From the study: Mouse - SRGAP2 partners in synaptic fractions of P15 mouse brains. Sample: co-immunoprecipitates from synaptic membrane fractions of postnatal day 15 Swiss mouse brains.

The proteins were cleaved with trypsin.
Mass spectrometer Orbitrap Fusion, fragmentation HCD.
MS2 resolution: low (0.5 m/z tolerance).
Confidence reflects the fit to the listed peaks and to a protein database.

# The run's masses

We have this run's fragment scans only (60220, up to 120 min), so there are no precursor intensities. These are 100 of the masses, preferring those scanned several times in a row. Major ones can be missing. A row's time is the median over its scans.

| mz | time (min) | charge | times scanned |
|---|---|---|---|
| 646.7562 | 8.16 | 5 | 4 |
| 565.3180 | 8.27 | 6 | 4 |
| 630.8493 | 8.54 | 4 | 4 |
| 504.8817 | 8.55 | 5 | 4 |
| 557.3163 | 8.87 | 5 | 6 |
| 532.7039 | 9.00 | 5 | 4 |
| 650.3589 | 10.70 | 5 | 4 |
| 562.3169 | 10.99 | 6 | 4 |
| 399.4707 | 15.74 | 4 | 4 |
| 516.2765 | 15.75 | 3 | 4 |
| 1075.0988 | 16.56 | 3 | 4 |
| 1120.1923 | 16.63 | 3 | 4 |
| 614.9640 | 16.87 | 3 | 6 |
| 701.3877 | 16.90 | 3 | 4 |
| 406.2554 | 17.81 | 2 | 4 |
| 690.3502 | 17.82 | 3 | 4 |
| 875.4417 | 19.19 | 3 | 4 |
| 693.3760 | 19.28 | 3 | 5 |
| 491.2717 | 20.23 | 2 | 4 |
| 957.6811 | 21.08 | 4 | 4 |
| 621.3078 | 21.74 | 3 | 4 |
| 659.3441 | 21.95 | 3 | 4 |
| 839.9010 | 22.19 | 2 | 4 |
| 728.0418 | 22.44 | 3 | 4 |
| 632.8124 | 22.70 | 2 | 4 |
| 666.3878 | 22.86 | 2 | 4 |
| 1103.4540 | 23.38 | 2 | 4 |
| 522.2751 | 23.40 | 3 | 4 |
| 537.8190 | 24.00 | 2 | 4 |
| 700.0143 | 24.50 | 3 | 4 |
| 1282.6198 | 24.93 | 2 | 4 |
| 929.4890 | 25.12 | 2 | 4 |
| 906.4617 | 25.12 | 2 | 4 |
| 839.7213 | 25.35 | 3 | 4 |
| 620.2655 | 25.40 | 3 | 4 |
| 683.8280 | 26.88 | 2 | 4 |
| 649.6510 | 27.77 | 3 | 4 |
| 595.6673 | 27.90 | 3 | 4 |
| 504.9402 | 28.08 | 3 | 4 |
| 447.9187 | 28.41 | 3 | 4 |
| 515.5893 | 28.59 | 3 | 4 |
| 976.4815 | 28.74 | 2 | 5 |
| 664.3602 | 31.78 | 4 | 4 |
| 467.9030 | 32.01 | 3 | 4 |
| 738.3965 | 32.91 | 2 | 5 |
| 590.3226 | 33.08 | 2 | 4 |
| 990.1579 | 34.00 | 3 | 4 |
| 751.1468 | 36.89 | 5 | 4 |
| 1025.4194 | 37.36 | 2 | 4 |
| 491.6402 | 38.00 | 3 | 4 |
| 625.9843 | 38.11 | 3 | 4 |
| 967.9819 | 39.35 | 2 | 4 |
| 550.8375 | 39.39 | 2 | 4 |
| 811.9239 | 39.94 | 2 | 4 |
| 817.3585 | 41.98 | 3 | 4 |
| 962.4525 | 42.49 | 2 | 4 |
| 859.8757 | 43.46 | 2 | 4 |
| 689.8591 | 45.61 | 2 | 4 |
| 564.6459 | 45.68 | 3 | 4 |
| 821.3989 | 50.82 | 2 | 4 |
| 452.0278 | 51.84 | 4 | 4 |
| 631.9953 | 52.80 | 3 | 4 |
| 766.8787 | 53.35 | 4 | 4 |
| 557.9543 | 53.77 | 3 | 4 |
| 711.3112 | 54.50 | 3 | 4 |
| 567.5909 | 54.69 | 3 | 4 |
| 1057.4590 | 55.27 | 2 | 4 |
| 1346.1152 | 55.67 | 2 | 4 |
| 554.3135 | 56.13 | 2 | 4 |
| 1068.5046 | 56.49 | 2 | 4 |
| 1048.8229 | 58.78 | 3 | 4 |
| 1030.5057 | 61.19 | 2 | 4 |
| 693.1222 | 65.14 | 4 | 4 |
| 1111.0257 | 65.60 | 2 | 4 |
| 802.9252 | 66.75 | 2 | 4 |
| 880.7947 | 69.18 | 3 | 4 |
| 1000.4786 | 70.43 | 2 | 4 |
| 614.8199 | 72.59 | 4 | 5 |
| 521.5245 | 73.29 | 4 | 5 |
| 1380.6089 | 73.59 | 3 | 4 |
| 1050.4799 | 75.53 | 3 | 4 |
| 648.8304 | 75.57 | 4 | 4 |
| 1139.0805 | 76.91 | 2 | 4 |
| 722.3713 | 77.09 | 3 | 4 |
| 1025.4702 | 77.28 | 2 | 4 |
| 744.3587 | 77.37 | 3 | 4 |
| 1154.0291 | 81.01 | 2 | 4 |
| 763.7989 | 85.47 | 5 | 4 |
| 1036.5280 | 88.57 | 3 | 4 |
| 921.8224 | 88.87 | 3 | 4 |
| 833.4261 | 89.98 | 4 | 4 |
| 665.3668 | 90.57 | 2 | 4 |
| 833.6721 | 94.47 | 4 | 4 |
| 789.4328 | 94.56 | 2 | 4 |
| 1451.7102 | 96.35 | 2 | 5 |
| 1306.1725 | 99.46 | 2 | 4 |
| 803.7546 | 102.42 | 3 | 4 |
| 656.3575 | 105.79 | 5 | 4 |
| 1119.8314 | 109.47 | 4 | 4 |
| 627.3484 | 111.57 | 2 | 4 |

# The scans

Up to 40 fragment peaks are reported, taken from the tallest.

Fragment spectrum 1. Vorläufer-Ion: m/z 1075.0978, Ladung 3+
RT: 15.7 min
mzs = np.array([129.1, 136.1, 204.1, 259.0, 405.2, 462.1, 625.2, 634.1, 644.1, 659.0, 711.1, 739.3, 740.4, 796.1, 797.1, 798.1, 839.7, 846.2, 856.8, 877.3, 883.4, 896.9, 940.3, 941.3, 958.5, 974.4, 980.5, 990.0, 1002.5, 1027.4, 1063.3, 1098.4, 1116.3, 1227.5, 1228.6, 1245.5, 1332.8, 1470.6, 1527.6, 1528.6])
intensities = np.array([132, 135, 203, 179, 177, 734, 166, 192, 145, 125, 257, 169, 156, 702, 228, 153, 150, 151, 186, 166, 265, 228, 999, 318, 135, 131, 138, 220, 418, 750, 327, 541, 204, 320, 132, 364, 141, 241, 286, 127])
Putative peptide: GGSGGSHGGGSGFGGESGGSYGGGEEASGSGGGYGGGSGK 0.99
Peak labels: 204.1 is y2 | 405.2 is y5 | 462.1 is y6 | 625.2 is y7 | 739.3 is y9 | 796.1 is y10 | 883.4 is y11 | 940.3 is y12 | 1027.4 is y13 | 1098.4 is y14 | 1227.5 is y15 | 1470.6 is y18 | 1527.6 is y19 | 846.2 is y20²⁺ | 259.0 is b4 | 711.1 is b10 | 1002.5 is b13 | 1116.3 is b15 | 1245.5 is b16 | 877.3 is b22²⁺ | 1063.3 is b26²⁺ | 129.1 is y1-H2O | 839.7 is b21-H2O²⁺ | 896.9 is b23-H2O²⁺ | 974.4 is a13 | 990.0 is y24²⁺ or b25-H2O²⁺ | 136.1 is Y immonium | 797.1 is y10 13C | 941.3 is y12 13C | 1228.6 is y15 13C | 1528.6 is y19 13C

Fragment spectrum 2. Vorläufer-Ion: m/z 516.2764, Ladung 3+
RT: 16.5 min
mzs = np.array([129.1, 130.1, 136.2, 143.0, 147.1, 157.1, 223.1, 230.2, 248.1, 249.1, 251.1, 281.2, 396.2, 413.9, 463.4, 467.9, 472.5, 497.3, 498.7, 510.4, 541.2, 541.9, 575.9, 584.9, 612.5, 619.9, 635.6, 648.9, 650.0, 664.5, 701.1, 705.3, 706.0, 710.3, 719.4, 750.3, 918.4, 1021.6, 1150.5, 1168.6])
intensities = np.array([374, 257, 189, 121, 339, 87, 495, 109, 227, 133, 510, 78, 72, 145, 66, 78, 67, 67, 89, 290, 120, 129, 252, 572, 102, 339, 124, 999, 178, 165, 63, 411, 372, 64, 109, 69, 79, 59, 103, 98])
Putative peptide: HLYLRGGAGVGSMTK 0.99
Peak labels: 147.1 is y1 | 248.1 is y2 | 750.3 is y8 | 648.9 is y13²⁺ | 705.3 is y14²⁺ | 251.1 is b2 | 463.4 is b9²⁺ | 541.2 is b11²⁺ | 1168.6 is b12 | 584.9 is b12²⁺ | 701.1 is b14²⁺ | 467.9 is b14³⁺ | 129.1 is y1-H2O | 230.2 is y2-H2O | 396.2 is b3-H2O | 1150.5 is b12-H2O | 575.9 is b12-H2O²⁺ | 223.1 is a2 | 510.4 is precursor-H2O³⁺ | 136.2 is Y immonium

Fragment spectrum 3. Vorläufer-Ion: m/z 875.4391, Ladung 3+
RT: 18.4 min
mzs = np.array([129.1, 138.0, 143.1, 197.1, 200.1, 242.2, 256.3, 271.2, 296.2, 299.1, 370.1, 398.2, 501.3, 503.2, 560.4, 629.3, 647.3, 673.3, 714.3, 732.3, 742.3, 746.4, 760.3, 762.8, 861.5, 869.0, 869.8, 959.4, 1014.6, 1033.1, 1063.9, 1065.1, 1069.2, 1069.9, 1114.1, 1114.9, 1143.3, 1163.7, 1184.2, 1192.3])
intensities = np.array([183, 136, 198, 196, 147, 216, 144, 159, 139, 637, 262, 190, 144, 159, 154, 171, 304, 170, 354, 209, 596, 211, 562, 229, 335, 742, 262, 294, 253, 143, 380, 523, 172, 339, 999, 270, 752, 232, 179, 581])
Putative peptide: AAVGVTGNDITTPPNKEPPPS[Phospho]PEKK 0.85
Peak labels: 138.0 is y2²⁺ | 501.3 is y4 | 959.4 is y8 | 714.3 is y12²⁺ | 762.8 is y13²⁺ | 1063.9 is y19²⁺ | 1114.1 is y20²⁺ | 1163.7 is y21²⁺ | 1192.3 is y22²⁺ | 143.1 is b2 | 242.2 is b3 | 299.1 is b4 | 398.2 is b5 | 129.1 is y1-H2O | 861.5 is y8-H3PO4 | 1014.6 is y19-H3PO4²⁺ | 1065.1 is y20-H3PO4²⁺ | 1143.3 is y22-H3PO4²⁺ | 271.2 is a4

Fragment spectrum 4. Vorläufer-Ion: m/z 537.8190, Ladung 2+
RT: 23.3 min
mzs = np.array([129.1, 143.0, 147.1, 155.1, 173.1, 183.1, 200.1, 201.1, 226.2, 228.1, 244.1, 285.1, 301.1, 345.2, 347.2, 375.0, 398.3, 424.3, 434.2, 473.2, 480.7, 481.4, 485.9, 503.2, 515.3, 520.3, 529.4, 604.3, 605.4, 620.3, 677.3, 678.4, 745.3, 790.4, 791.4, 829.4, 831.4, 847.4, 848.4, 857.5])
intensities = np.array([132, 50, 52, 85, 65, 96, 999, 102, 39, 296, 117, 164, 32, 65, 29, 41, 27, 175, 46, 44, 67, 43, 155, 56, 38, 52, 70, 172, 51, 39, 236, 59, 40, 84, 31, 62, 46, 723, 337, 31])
Putative peptide: NIGLGFKTPK 0.99
Peak labels: 147.1 is y1 | 244.1 is y2 | 345.2 is y3 | 473.2 is y4 | 620.3 is y5 | 677.3 is y6 | 790.4 is y7 | 847.4 is y8 | 424.3 is y8²⁺ | 480.7 is y9²⁺ | 228.1 is b2 | 285.1 is b3 | 398.3 is b4 | 831.4 is b8 | 129.1 is y1-H2O | 226.2 is y2-H2O | 829.4 is y8-H2O | 200.1 is a2 | 678.4 is y6 13C | 791.4 is y7 13C | 848.4 is y8 13C

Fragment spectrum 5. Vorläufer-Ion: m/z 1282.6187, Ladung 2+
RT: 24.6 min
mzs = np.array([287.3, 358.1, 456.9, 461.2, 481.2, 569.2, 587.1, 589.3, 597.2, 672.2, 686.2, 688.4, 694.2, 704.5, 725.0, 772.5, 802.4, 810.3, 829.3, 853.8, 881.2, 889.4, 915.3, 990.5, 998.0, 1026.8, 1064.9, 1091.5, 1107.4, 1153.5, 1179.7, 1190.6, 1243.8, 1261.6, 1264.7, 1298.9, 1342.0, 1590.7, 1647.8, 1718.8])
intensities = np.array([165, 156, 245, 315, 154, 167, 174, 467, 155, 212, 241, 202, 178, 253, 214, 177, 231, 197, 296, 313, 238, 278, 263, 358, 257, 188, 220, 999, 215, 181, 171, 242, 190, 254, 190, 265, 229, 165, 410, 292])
Putative peptide: STAGTGASAAAAGGGGSAAVTTSGGVGAGAGTR 0.90
Peak labels: 461.2 is y5 | 589.3 is y7 | 688.4 is y8 | 802.4 is y10 | 889.4 is y11 | 990.5 is y12 | 1091.5 is y13 | 1190.6 is y14 | 1261.6 is y15 | 1590.7 is y20 | 1647.8 is y21 | 1718.8 is y22 | 1153.5 is y30²⁺ | 704.5 is b9 | 1179.7 is y31-H2O²⁺ | 686.2 is b9-H2O

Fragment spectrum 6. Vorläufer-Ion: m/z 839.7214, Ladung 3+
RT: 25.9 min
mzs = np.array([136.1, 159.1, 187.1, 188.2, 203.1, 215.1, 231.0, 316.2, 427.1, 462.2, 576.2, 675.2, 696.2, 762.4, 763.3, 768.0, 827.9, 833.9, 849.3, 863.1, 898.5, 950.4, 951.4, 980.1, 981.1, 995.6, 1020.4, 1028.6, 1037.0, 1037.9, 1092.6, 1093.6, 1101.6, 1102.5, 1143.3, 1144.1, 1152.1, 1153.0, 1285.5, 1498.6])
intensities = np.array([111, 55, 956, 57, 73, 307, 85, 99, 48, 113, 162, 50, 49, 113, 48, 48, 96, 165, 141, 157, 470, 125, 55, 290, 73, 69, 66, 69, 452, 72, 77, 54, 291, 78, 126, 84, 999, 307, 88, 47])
Putative peptide: TLTENYAARPDGDYTSSVNGGNSK 0.99
Peak labels: 203.1 is y4²⁺ | 462.2 is y5 | 576.2 is y6 | 675.2 is y7 | 762.4 is y8 | 849.3 is y9 | 950.4 is y10 | 1285.5 is y13 | 863.1 is y17²⁺ | 898.5 is y18²⁺ | 980.1 is y19²⁺ | 1037.0 is y20²⁺ | 1101.6 is y21²⁺ | 1152.1 is y22²⁺ | 215.1 is b2 | 316.2 is b3 | 1020.4 is b9 | 1092.6 is y21-H2O²⁺ | 427.1 is b4-H2O | 187.1 is a2 | 833.9 is precursor-H2O³⁺ | 136.1 is Y immonium | 763.3 is y8 13C | 951.4 is y10 13C

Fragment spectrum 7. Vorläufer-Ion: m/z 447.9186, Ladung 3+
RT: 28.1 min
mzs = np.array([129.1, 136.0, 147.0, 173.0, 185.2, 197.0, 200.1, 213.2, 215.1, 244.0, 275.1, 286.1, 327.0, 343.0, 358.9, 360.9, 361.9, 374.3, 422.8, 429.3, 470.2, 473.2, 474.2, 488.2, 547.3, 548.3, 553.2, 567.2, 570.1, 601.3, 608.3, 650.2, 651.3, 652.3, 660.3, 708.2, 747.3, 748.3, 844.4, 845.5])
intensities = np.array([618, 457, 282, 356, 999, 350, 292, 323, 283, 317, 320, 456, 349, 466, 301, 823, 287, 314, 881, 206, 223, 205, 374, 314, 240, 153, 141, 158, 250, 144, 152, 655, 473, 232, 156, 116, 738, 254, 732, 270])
Putative peptide: VLDGIPPPYDKK 0.99
Peak labels: 147.0 is y1 | 275.1 is y2 | 553.2 is y4 | 650.2 is y5 | 747.3 is y6 | 374.3 is y6²⁺ | 844.4 is y7 | 422.8 is y7²⁺ | 213.2 is b2 | 129.1 is y1-H2O | 185.2 is a2 | 470.2 is a5 or y8-H2O²⁺ | 136.0 is Y immonium | 748.3 is y6 13C | 845.5 is y7 13C

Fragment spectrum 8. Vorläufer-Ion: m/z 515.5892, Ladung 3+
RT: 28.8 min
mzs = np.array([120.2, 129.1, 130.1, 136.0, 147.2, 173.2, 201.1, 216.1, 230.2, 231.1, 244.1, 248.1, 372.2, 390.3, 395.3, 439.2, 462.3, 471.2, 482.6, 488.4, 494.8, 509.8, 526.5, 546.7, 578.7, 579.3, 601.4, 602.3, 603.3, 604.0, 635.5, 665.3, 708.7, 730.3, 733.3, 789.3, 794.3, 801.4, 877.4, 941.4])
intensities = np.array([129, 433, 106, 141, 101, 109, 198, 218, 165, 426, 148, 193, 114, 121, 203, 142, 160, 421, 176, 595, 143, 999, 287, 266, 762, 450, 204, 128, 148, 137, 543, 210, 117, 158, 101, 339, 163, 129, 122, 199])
Putative peptide: QFLSQFEM[Oxidation]QSRK 0.99
Peak labels: 147.2 is y1 | 390.3 is y3 | 665.3 is y5 | 794.3 is y6 | 941.4 is y7 | 471.2 is y7²⁺ | 635.5 is y10²⁺ | 708.7 is y11²⁺ | 129.1 is y1-H2O | 462.3 is y7-H2O²⁺ | 733.3 is b6-H2O | 248.1 is a2 | 372.2 is b3-NH3 or y3-H2O | 578.7 is y9²⁺ or b9²⁺ | 509.8 is precursor-H2O³⁺ | 120.2 is F immonium

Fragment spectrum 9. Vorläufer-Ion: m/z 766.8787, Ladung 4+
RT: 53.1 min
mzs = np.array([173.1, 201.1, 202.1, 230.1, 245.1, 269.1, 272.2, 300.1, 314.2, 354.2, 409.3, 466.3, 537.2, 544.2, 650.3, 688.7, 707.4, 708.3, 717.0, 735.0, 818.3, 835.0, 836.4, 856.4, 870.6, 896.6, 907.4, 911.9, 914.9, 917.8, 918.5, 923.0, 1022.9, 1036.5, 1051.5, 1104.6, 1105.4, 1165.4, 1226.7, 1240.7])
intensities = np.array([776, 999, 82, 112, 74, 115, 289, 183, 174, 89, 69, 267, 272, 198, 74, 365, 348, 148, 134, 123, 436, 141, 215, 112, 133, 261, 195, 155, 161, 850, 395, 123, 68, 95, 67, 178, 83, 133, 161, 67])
Putative peptide: SLLPSDPM[Oxidation]PSKNISLSSEEEAEGLAGHPR 0.99
Peak labels: 272.2 is y2 | 409.3 is y3 | 466.3 is y4 | 537.2 is y5 | 269.1 is y5²⁺ | 650.3 is y6 | 707.4 is y7 | 354.2 is y7²⁺ | 836.4 is y8 | 907.4 is y9 | 1036.5 is y10 | 735.0 is y14²⁺ | 835.0 is y16²⁺ | 1104.6 is y21²⁺ | 1226.7 is y23²⁺ | 818.3 is y23³⁺ | 856.4 is y24³⁺ | 917.8 is y26³⁺ | 201.1 is b2 | 314.2 is b3 | 173.1 is a2 | 708.3 is y7 13C

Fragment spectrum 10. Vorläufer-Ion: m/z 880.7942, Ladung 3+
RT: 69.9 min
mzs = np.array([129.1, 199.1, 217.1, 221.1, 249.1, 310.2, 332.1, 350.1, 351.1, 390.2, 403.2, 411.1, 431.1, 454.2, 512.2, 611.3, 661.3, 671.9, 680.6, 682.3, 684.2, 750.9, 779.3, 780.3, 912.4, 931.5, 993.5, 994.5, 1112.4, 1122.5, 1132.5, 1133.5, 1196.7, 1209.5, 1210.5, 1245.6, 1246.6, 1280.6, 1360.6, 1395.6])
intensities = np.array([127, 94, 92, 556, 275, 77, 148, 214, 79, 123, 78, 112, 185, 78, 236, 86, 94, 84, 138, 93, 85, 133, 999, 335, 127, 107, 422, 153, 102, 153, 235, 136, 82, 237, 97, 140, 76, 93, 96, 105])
Putative peptide: TFTVTEKPEVIDASELTPAVTTYK 0.99
Peak labels: 310.2 is y2 | 411.1 is y3 | 512.2 is y4 | 611.3 is y5 | 682.3 is y6 | 779.3 is y7 | 390.2 is y7²⁺ | 993.5 is y9 | 1122.5 is y10 | 1209.5 is y11 | 1280.6 is y12 | 1395.6 is y13 | 1196.7 is y22²⁺ | 249.1 is b2 | 350.1 is b3 | 1132.5 is b10 | 1245.6 is b11 | 1360.6 is b12 | 680.6 is b12²⁺ | 931.5 is b17²⁺ | 129.1 is y1-H2O | 332.1 is b3-H2O | 431.1 is b4-H2O | 661.3 is b6-H2O | 671.9 is b12-H2O²⁺ | 750.9 is b14-H2O²⁺ | 221.1 is a2 | 780.3 is y7 13C | 994.5 is y9 13C | 1133.5 is b10 13C | 1210.5 is y11 13C | 1246.6 is b11 13C

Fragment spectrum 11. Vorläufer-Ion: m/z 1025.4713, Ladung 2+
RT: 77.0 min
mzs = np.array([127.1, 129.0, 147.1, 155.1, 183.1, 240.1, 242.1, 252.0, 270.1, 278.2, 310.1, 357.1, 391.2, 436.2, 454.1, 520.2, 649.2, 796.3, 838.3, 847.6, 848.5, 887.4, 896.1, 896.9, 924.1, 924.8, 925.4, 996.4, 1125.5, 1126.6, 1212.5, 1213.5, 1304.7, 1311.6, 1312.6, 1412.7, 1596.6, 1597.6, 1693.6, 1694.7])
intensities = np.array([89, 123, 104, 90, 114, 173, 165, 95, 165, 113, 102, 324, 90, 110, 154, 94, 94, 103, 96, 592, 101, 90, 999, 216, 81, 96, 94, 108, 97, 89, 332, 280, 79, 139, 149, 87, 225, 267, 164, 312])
Putative peptide: DSGPPPSTVSEAEFEEIMK 0.99
Peak labels: 147.1 is y1 | 278.2 is y2 | 391.2 is y3 | 520.2 is y4 | 649.2 is y5 | 796.3 is y6 | 996.4 is y8 | 1212.5 is y10 | 1311.6 is y11 | 1412.7 is y12 | 1596.6 is y14 | 1693.6 is y15 | 847.6 is y15²⁺ | 896.1 is y16²⁺ | 357.1 is b4 | 454.1 is b5 | 838.3 is b9 | 129.0 is y1-H2O | 242.1 is b3-H2O | 436.2 is b5-H2O | 925.4 is y7 or b10 | 1125.5 is y9 or b12 | 1213.5 is y10 13C | 1597.6 is y14 13C

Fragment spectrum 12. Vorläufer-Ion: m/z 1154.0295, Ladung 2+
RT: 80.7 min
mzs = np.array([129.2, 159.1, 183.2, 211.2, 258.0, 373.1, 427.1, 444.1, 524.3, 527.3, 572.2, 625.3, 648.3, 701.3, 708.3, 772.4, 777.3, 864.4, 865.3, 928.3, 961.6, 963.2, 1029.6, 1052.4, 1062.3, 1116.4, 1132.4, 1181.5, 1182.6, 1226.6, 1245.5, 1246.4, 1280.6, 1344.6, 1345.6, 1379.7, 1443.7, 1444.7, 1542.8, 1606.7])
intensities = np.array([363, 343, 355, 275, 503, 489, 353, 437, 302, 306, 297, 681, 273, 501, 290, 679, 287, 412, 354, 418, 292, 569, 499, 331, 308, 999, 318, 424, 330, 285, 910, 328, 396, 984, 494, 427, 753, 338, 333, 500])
Putative peptide: WGEAGAEYVVESTGVFTTM[Oxidation]EK 0.99
Peak labels: 524.3 is y4 | 625.3 is y5 | 772.4 is y6 | 928.3 is y8 | 1029.6 is y9 | 1116.4 is y10 | 1245.5 is y11 | 1344.6 is y12 | 1443.7 is y13 | 1606.7 is y14 | 373.1 is b3 | 444.1 is b4 | 572.2 is b6 | 701.3 is b7 | 864.4 is b8 | 963.2 is b9 | 1062.3 is b10 | 1379.7 is b13 | 1246.4 is y11 13C | 1345.6 is y12 13C | 1444.7 is y13 13C

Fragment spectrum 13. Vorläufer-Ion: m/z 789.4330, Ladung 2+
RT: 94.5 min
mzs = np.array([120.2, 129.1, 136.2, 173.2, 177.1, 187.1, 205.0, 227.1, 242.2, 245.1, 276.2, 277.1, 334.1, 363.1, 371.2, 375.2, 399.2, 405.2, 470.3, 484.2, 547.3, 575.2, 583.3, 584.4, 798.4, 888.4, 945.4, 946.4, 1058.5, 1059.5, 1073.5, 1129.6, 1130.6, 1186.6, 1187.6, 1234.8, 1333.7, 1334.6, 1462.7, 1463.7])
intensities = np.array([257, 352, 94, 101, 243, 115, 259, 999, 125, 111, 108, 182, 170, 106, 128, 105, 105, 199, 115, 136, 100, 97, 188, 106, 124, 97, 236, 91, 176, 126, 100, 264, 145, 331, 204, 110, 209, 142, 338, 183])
Putative peptide: LKEIVTNFLAGFEP 0.99
Peak labels: 245.1 is y2 | 242.2 is b2 | 371.2 is b3 | 484.2 is b4 | 583.3 is b5 | 798.4 is b7 | 945.4 is b8 | 1058.5 is b9 | 1129.6 is b10 | 1186.6 is b11 | 1333.7 is b12 | 1462.7 is b13 | 227.1 is y2-H2O | 120.2 is F immonium | 946.4 is b8 13C | 1059.5 is b9 13C | 1130.6 is b10 13C | 1187.6 is b11 13C | 1334.6 is b12 13C | 1463.7 is b13 13C

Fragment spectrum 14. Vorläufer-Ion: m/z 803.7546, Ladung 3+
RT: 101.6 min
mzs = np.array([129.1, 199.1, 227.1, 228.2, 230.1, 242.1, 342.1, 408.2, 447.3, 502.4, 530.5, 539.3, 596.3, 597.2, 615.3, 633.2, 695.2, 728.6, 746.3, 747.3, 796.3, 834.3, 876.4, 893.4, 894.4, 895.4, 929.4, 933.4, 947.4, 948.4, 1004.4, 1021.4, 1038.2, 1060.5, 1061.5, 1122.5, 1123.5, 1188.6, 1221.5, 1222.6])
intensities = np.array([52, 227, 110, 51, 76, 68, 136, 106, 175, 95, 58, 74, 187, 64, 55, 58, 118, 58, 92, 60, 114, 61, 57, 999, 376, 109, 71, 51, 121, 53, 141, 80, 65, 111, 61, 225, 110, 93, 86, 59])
Putative peptide: LLDFGSLSNLQVTQPTVGMNFK 0.99
Peak labels: 408.2 is y3 | 539.3 is y4 | 596.3 is y5 | 695.2 is y6 | 796.3 is y7 | 893.4 is y8 | 447.3 is y8²⁺ | 1021.4 is y9 | 1122.5 is y10 | 1221.5 is y11 | 227.1 is b2 | 342.1 is b3 | 633.2 is b6 | 746.3 is b7 | 947.4 is b9 | 1060.5 is b10 | 1188.6 is b11 | 129.1 is y1-H2O | 876.4 is y8-NH3 | 1004.4 is y9-NH3 | 615.3 is b6-H2O | 929.4 is b9-H2O | 199.1 is a2 | 597.2 is y5 13C | 894.4 is y8 13C | 948.4 is b9 13C | 1061.5 is b10 13C | 1123.5 is y10 13C | 1222.6 is y11 13C

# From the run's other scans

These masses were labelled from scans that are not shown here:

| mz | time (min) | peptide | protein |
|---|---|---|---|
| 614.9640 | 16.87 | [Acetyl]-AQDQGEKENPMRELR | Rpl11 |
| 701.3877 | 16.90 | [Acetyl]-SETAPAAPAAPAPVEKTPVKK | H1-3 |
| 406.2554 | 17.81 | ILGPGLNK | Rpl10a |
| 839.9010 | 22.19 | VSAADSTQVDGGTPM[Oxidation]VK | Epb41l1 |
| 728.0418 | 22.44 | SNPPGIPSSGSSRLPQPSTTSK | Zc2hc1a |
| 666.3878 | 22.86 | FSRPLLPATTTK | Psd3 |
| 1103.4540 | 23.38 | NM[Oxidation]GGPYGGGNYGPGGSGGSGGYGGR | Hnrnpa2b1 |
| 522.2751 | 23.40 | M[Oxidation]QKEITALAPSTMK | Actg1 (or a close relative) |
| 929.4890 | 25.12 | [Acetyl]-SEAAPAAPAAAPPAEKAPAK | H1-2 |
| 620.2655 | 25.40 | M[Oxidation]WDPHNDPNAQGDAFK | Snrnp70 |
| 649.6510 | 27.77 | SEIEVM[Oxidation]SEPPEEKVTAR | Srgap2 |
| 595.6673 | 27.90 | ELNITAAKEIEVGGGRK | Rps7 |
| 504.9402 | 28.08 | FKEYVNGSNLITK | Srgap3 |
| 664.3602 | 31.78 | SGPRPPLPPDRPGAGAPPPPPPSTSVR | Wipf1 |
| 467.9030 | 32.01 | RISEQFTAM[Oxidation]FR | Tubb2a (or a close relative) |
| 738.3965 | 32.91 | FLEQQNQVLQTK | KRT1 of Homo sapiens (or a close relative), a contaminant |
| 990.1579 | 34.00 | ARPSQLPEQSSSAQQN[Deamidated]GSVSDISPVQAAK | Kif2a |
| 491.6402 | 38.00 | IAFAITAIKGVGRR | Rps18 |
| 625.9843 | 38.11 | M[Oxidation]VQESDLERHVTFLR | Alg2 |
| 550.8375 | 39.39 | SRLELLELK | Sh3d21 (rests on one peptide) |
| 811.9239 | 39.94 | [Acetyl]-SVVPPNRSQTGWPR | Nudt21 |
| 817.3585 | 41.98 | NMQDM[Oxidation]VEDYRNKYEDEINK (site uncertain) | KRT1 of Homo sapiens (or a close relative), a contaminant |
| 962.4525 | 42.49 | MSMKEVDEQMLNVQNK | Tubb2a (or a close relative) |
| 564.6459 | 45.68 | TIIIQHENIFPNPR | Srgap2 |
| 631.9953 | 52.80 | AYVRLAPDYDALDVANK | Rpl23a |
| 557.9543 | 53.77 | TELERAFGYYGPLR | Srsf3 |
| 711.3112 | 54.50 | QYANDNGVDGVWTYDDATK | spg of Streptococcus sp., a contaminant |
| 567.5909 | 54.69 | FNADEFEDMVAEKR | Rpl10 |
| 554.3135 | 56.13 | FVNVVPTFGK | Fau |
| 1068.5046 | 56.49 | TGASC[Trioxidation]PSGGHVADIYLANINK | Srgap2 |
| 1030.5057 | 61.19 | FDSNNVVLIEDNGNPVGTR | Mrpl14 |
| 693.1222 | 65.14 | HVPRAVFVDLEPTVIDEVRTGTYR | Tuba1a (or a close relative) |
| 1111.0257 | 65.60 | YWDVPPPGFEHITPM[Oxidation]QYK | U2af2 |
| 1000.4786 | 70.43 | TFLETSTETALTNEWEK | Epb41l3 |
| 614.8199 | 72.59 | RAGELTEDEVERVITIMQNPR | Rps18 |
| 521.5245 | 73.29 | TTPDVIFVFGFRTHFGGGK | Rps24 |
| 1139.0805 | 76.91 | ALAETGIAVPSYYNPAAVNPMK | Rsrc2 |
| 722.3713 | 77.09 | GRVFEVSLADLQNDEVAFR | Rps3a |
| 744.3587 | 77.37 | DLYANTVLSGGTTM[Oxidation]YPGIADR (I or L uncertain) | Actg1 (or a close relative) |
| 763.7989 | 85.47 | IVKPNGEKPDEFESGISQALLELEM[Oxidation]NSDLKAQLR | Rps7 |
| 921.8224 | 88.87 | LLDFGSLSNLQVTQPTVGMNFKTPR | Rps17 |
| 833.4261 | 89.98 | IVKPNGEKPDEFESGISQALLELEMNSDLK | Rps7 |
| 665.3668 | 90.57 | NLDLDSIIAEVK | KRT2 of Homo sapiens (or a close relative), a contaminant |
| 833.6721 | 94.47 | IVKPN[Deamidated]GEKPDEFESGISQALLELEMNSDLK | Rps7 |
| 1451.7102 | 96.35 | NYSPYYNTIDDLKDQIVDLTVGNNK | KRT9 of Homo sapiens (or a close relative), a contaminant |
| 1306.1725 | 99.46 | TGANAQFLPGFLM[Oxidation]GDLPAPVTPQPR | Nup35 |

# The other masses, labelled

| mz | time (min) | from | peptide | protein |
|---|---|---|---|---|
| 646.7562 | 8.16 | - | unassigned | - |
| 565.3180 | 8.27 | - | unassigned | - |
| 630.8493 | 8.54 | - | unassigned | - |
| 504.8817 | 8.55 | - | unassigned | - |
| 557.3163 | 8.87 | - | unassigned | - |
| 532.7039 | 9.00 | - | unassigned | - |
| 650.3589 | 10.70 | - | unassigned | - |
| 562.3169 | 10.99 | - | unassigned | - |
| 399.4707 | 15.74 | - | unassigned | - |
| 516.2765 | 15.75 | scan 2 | HLYLRGGAGVGSMTK | Rps19 |
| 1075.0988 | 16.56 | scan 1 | GGSGGSHGGGSGFGGESGGSYGGGEEASGSGGGYGGGSGK | KRT9 of Homo sapiens (or a close relative), a contaminant |
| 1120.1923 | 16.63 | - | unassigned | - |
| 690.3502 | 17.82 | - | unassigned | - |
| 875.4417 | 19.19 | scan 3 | AAVGVTGNDITTPPNKEPPPS[Phospho]PEKK | Map4 |
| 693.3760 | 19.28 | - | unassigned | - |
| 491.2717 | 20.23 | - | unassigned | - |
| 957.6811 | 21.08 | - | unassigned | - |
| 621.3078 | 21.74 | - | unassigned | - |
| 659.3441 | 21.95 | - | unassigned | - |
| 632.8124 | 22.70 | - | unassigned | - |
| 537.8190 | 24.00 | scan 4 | NIGLGFKTPK | Rps11 |
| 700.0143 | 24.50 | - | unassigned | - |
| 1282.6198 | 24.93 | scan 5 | STAGTGASAAAAGGGGSAAVTTSGGVGAGAGTR | Agap2 |
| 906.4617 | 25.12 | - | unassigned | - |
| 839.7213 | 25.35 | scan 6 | TLTENYAARPDGDYTSSVNGGNSK | Zc2hc1a |
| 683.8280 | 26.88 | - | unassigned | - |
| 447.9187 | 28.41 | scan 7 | VLDGIPPPYDKK | Rpl13a |
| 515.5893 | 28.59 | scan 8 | QFLSQFEM[Oxidation]QSRK | Cpsf6 |
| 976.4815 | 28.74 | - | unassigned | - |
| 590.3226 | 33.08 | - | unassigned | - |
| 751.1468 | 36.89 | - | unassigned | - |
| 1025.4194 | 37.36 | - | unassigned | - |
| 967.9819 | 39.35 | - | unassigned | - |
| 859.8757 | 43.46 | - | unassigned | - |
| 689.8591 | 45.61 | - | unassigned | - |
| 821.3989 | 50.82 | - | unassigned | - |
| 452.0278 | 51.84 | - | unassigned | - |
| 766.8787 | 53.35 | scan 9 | SLLPSDPM[Oxidation]PSKNISLSSEEEAEGLAGHPR | Rabl6 |
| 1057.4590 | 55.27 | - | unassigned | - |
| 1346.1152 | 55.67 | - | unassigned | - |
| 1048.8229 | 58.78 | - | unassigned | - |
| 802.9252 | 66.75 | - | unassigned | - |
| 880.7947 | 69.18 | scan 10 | TFTVTEKPEVIDASELTPAVTTYK | spg of Streptococcus sp., a contaminant |
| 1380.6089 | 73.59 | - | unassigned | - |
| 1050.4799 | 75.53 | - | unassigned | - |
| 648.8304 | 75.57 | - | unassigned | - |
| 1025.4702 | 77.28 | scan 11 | DSGPPPSTVSEAEFEEIMK | Cpsf7 |
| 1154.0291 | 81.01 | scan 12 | WGEAGAEYVVESTGVFTTM[Oxidation]EK | Gapdh |
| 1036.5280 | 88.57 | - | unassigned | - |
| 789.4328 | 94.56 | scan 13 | LKEIVTNFLAGFEP | Atp5f1a |
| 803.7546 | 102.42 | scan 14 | LLDFGSLSNLQVTQPTVGMNFK | Rps17 |
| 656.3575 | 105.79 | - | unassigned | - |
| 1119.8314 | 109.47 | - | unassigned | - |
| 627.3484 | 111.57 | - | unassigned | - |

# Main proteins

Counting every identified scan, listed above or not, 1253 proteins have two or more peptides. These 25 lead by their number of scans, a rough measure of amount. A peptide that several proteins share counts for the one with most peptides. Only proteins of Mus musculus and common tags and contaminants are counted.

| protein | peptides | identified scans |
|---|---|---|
| SLIT-ROBO Rho GTPase-activating protein 2 (Srgap2, Q91Z67) | 77 | 416 |
| Tubulin beta-2A chain (Tubb2a, Q7TMM9) | 35 | 271 |
| Large ribosomal subunit protein uL23 (Rpl23a, P62751) | 19 | 232 |
| Immunoglobulin G-binding protein G (spg, P06654, Streptococcus sp.), a common contaminant | 38 | 230 |
| Microtubule-associated protein 2 (Map2, P20357) | 91 | 175 |
| Keratin, type I cytoskeletal 9 (KRT9, P35527, Homo sapiens), a common contaminant | 31 | 161 |
| Band 4.1-like protein 3 (Epb41l3, Q9WV92) | 55 | 151 |
| Isoform 4 of Myelin basic protein (Mbp, P04370-4) | 17 | 147 |
| Rab-like protein 6 (Rabl6, Q5U3K5) | 39 | 138 |
| Tubulin alpha-1A chain (Tuba1a, P68369) (or a close relative) | 27 | 131 |
| Keratin, type I cytoskeletal 10 (KRT10, P13645, Homo sapiens), a common contaminant | 39 | 130 |
| Small ribosomal subunit protein eS7 (Rps7, P62082) | 16 | 127 |
| Myosin-10 (Myh10, Q61879) | 69 | 116 |
| Small ribosomal subunit protein eS1 (Rps3a, P97351) | 20 | 115 |
| Small ribosomal subunit protein uS13 (Rps18, P62270) | 23 | 113 |
| Keratin, type II cytoskeletal 1 (KRT1, P04264, Homo sapiens), a common contaminant | 34 | 104 |
| Microtubule-associated protein 6 (Map6, Q7TSJ2) | 40 | 98 |
| Spectrin alpha chain, non-erythrocytic 1 (Sptan1, P16546) | 75 | 93 |
| Tight junction protein 1 (Tjp1, P39447) | 53 | 90 |
| Splicing factor U2AF 65 kDa subunit (U2af2, P26369) | 21 | 82 |
| Cleavage and polyadenylation specificity factor subunit 6 (Cpsf6, Q6NVF9) | 16 | 82 |
| Small ribosomal subunit protein eS17 (Rps17, P63276) | 7 | 82 |
| Small ribosomal subunit protein uS19 (Rps15, P62843) | 6 | 82 |
| Actin, cytoplasmic 2 (Actg1, P63260) | 18 | 80 |
| EH domain-binding protein 1 (Ehbp1, Q69ZW3) | 38 | 75 |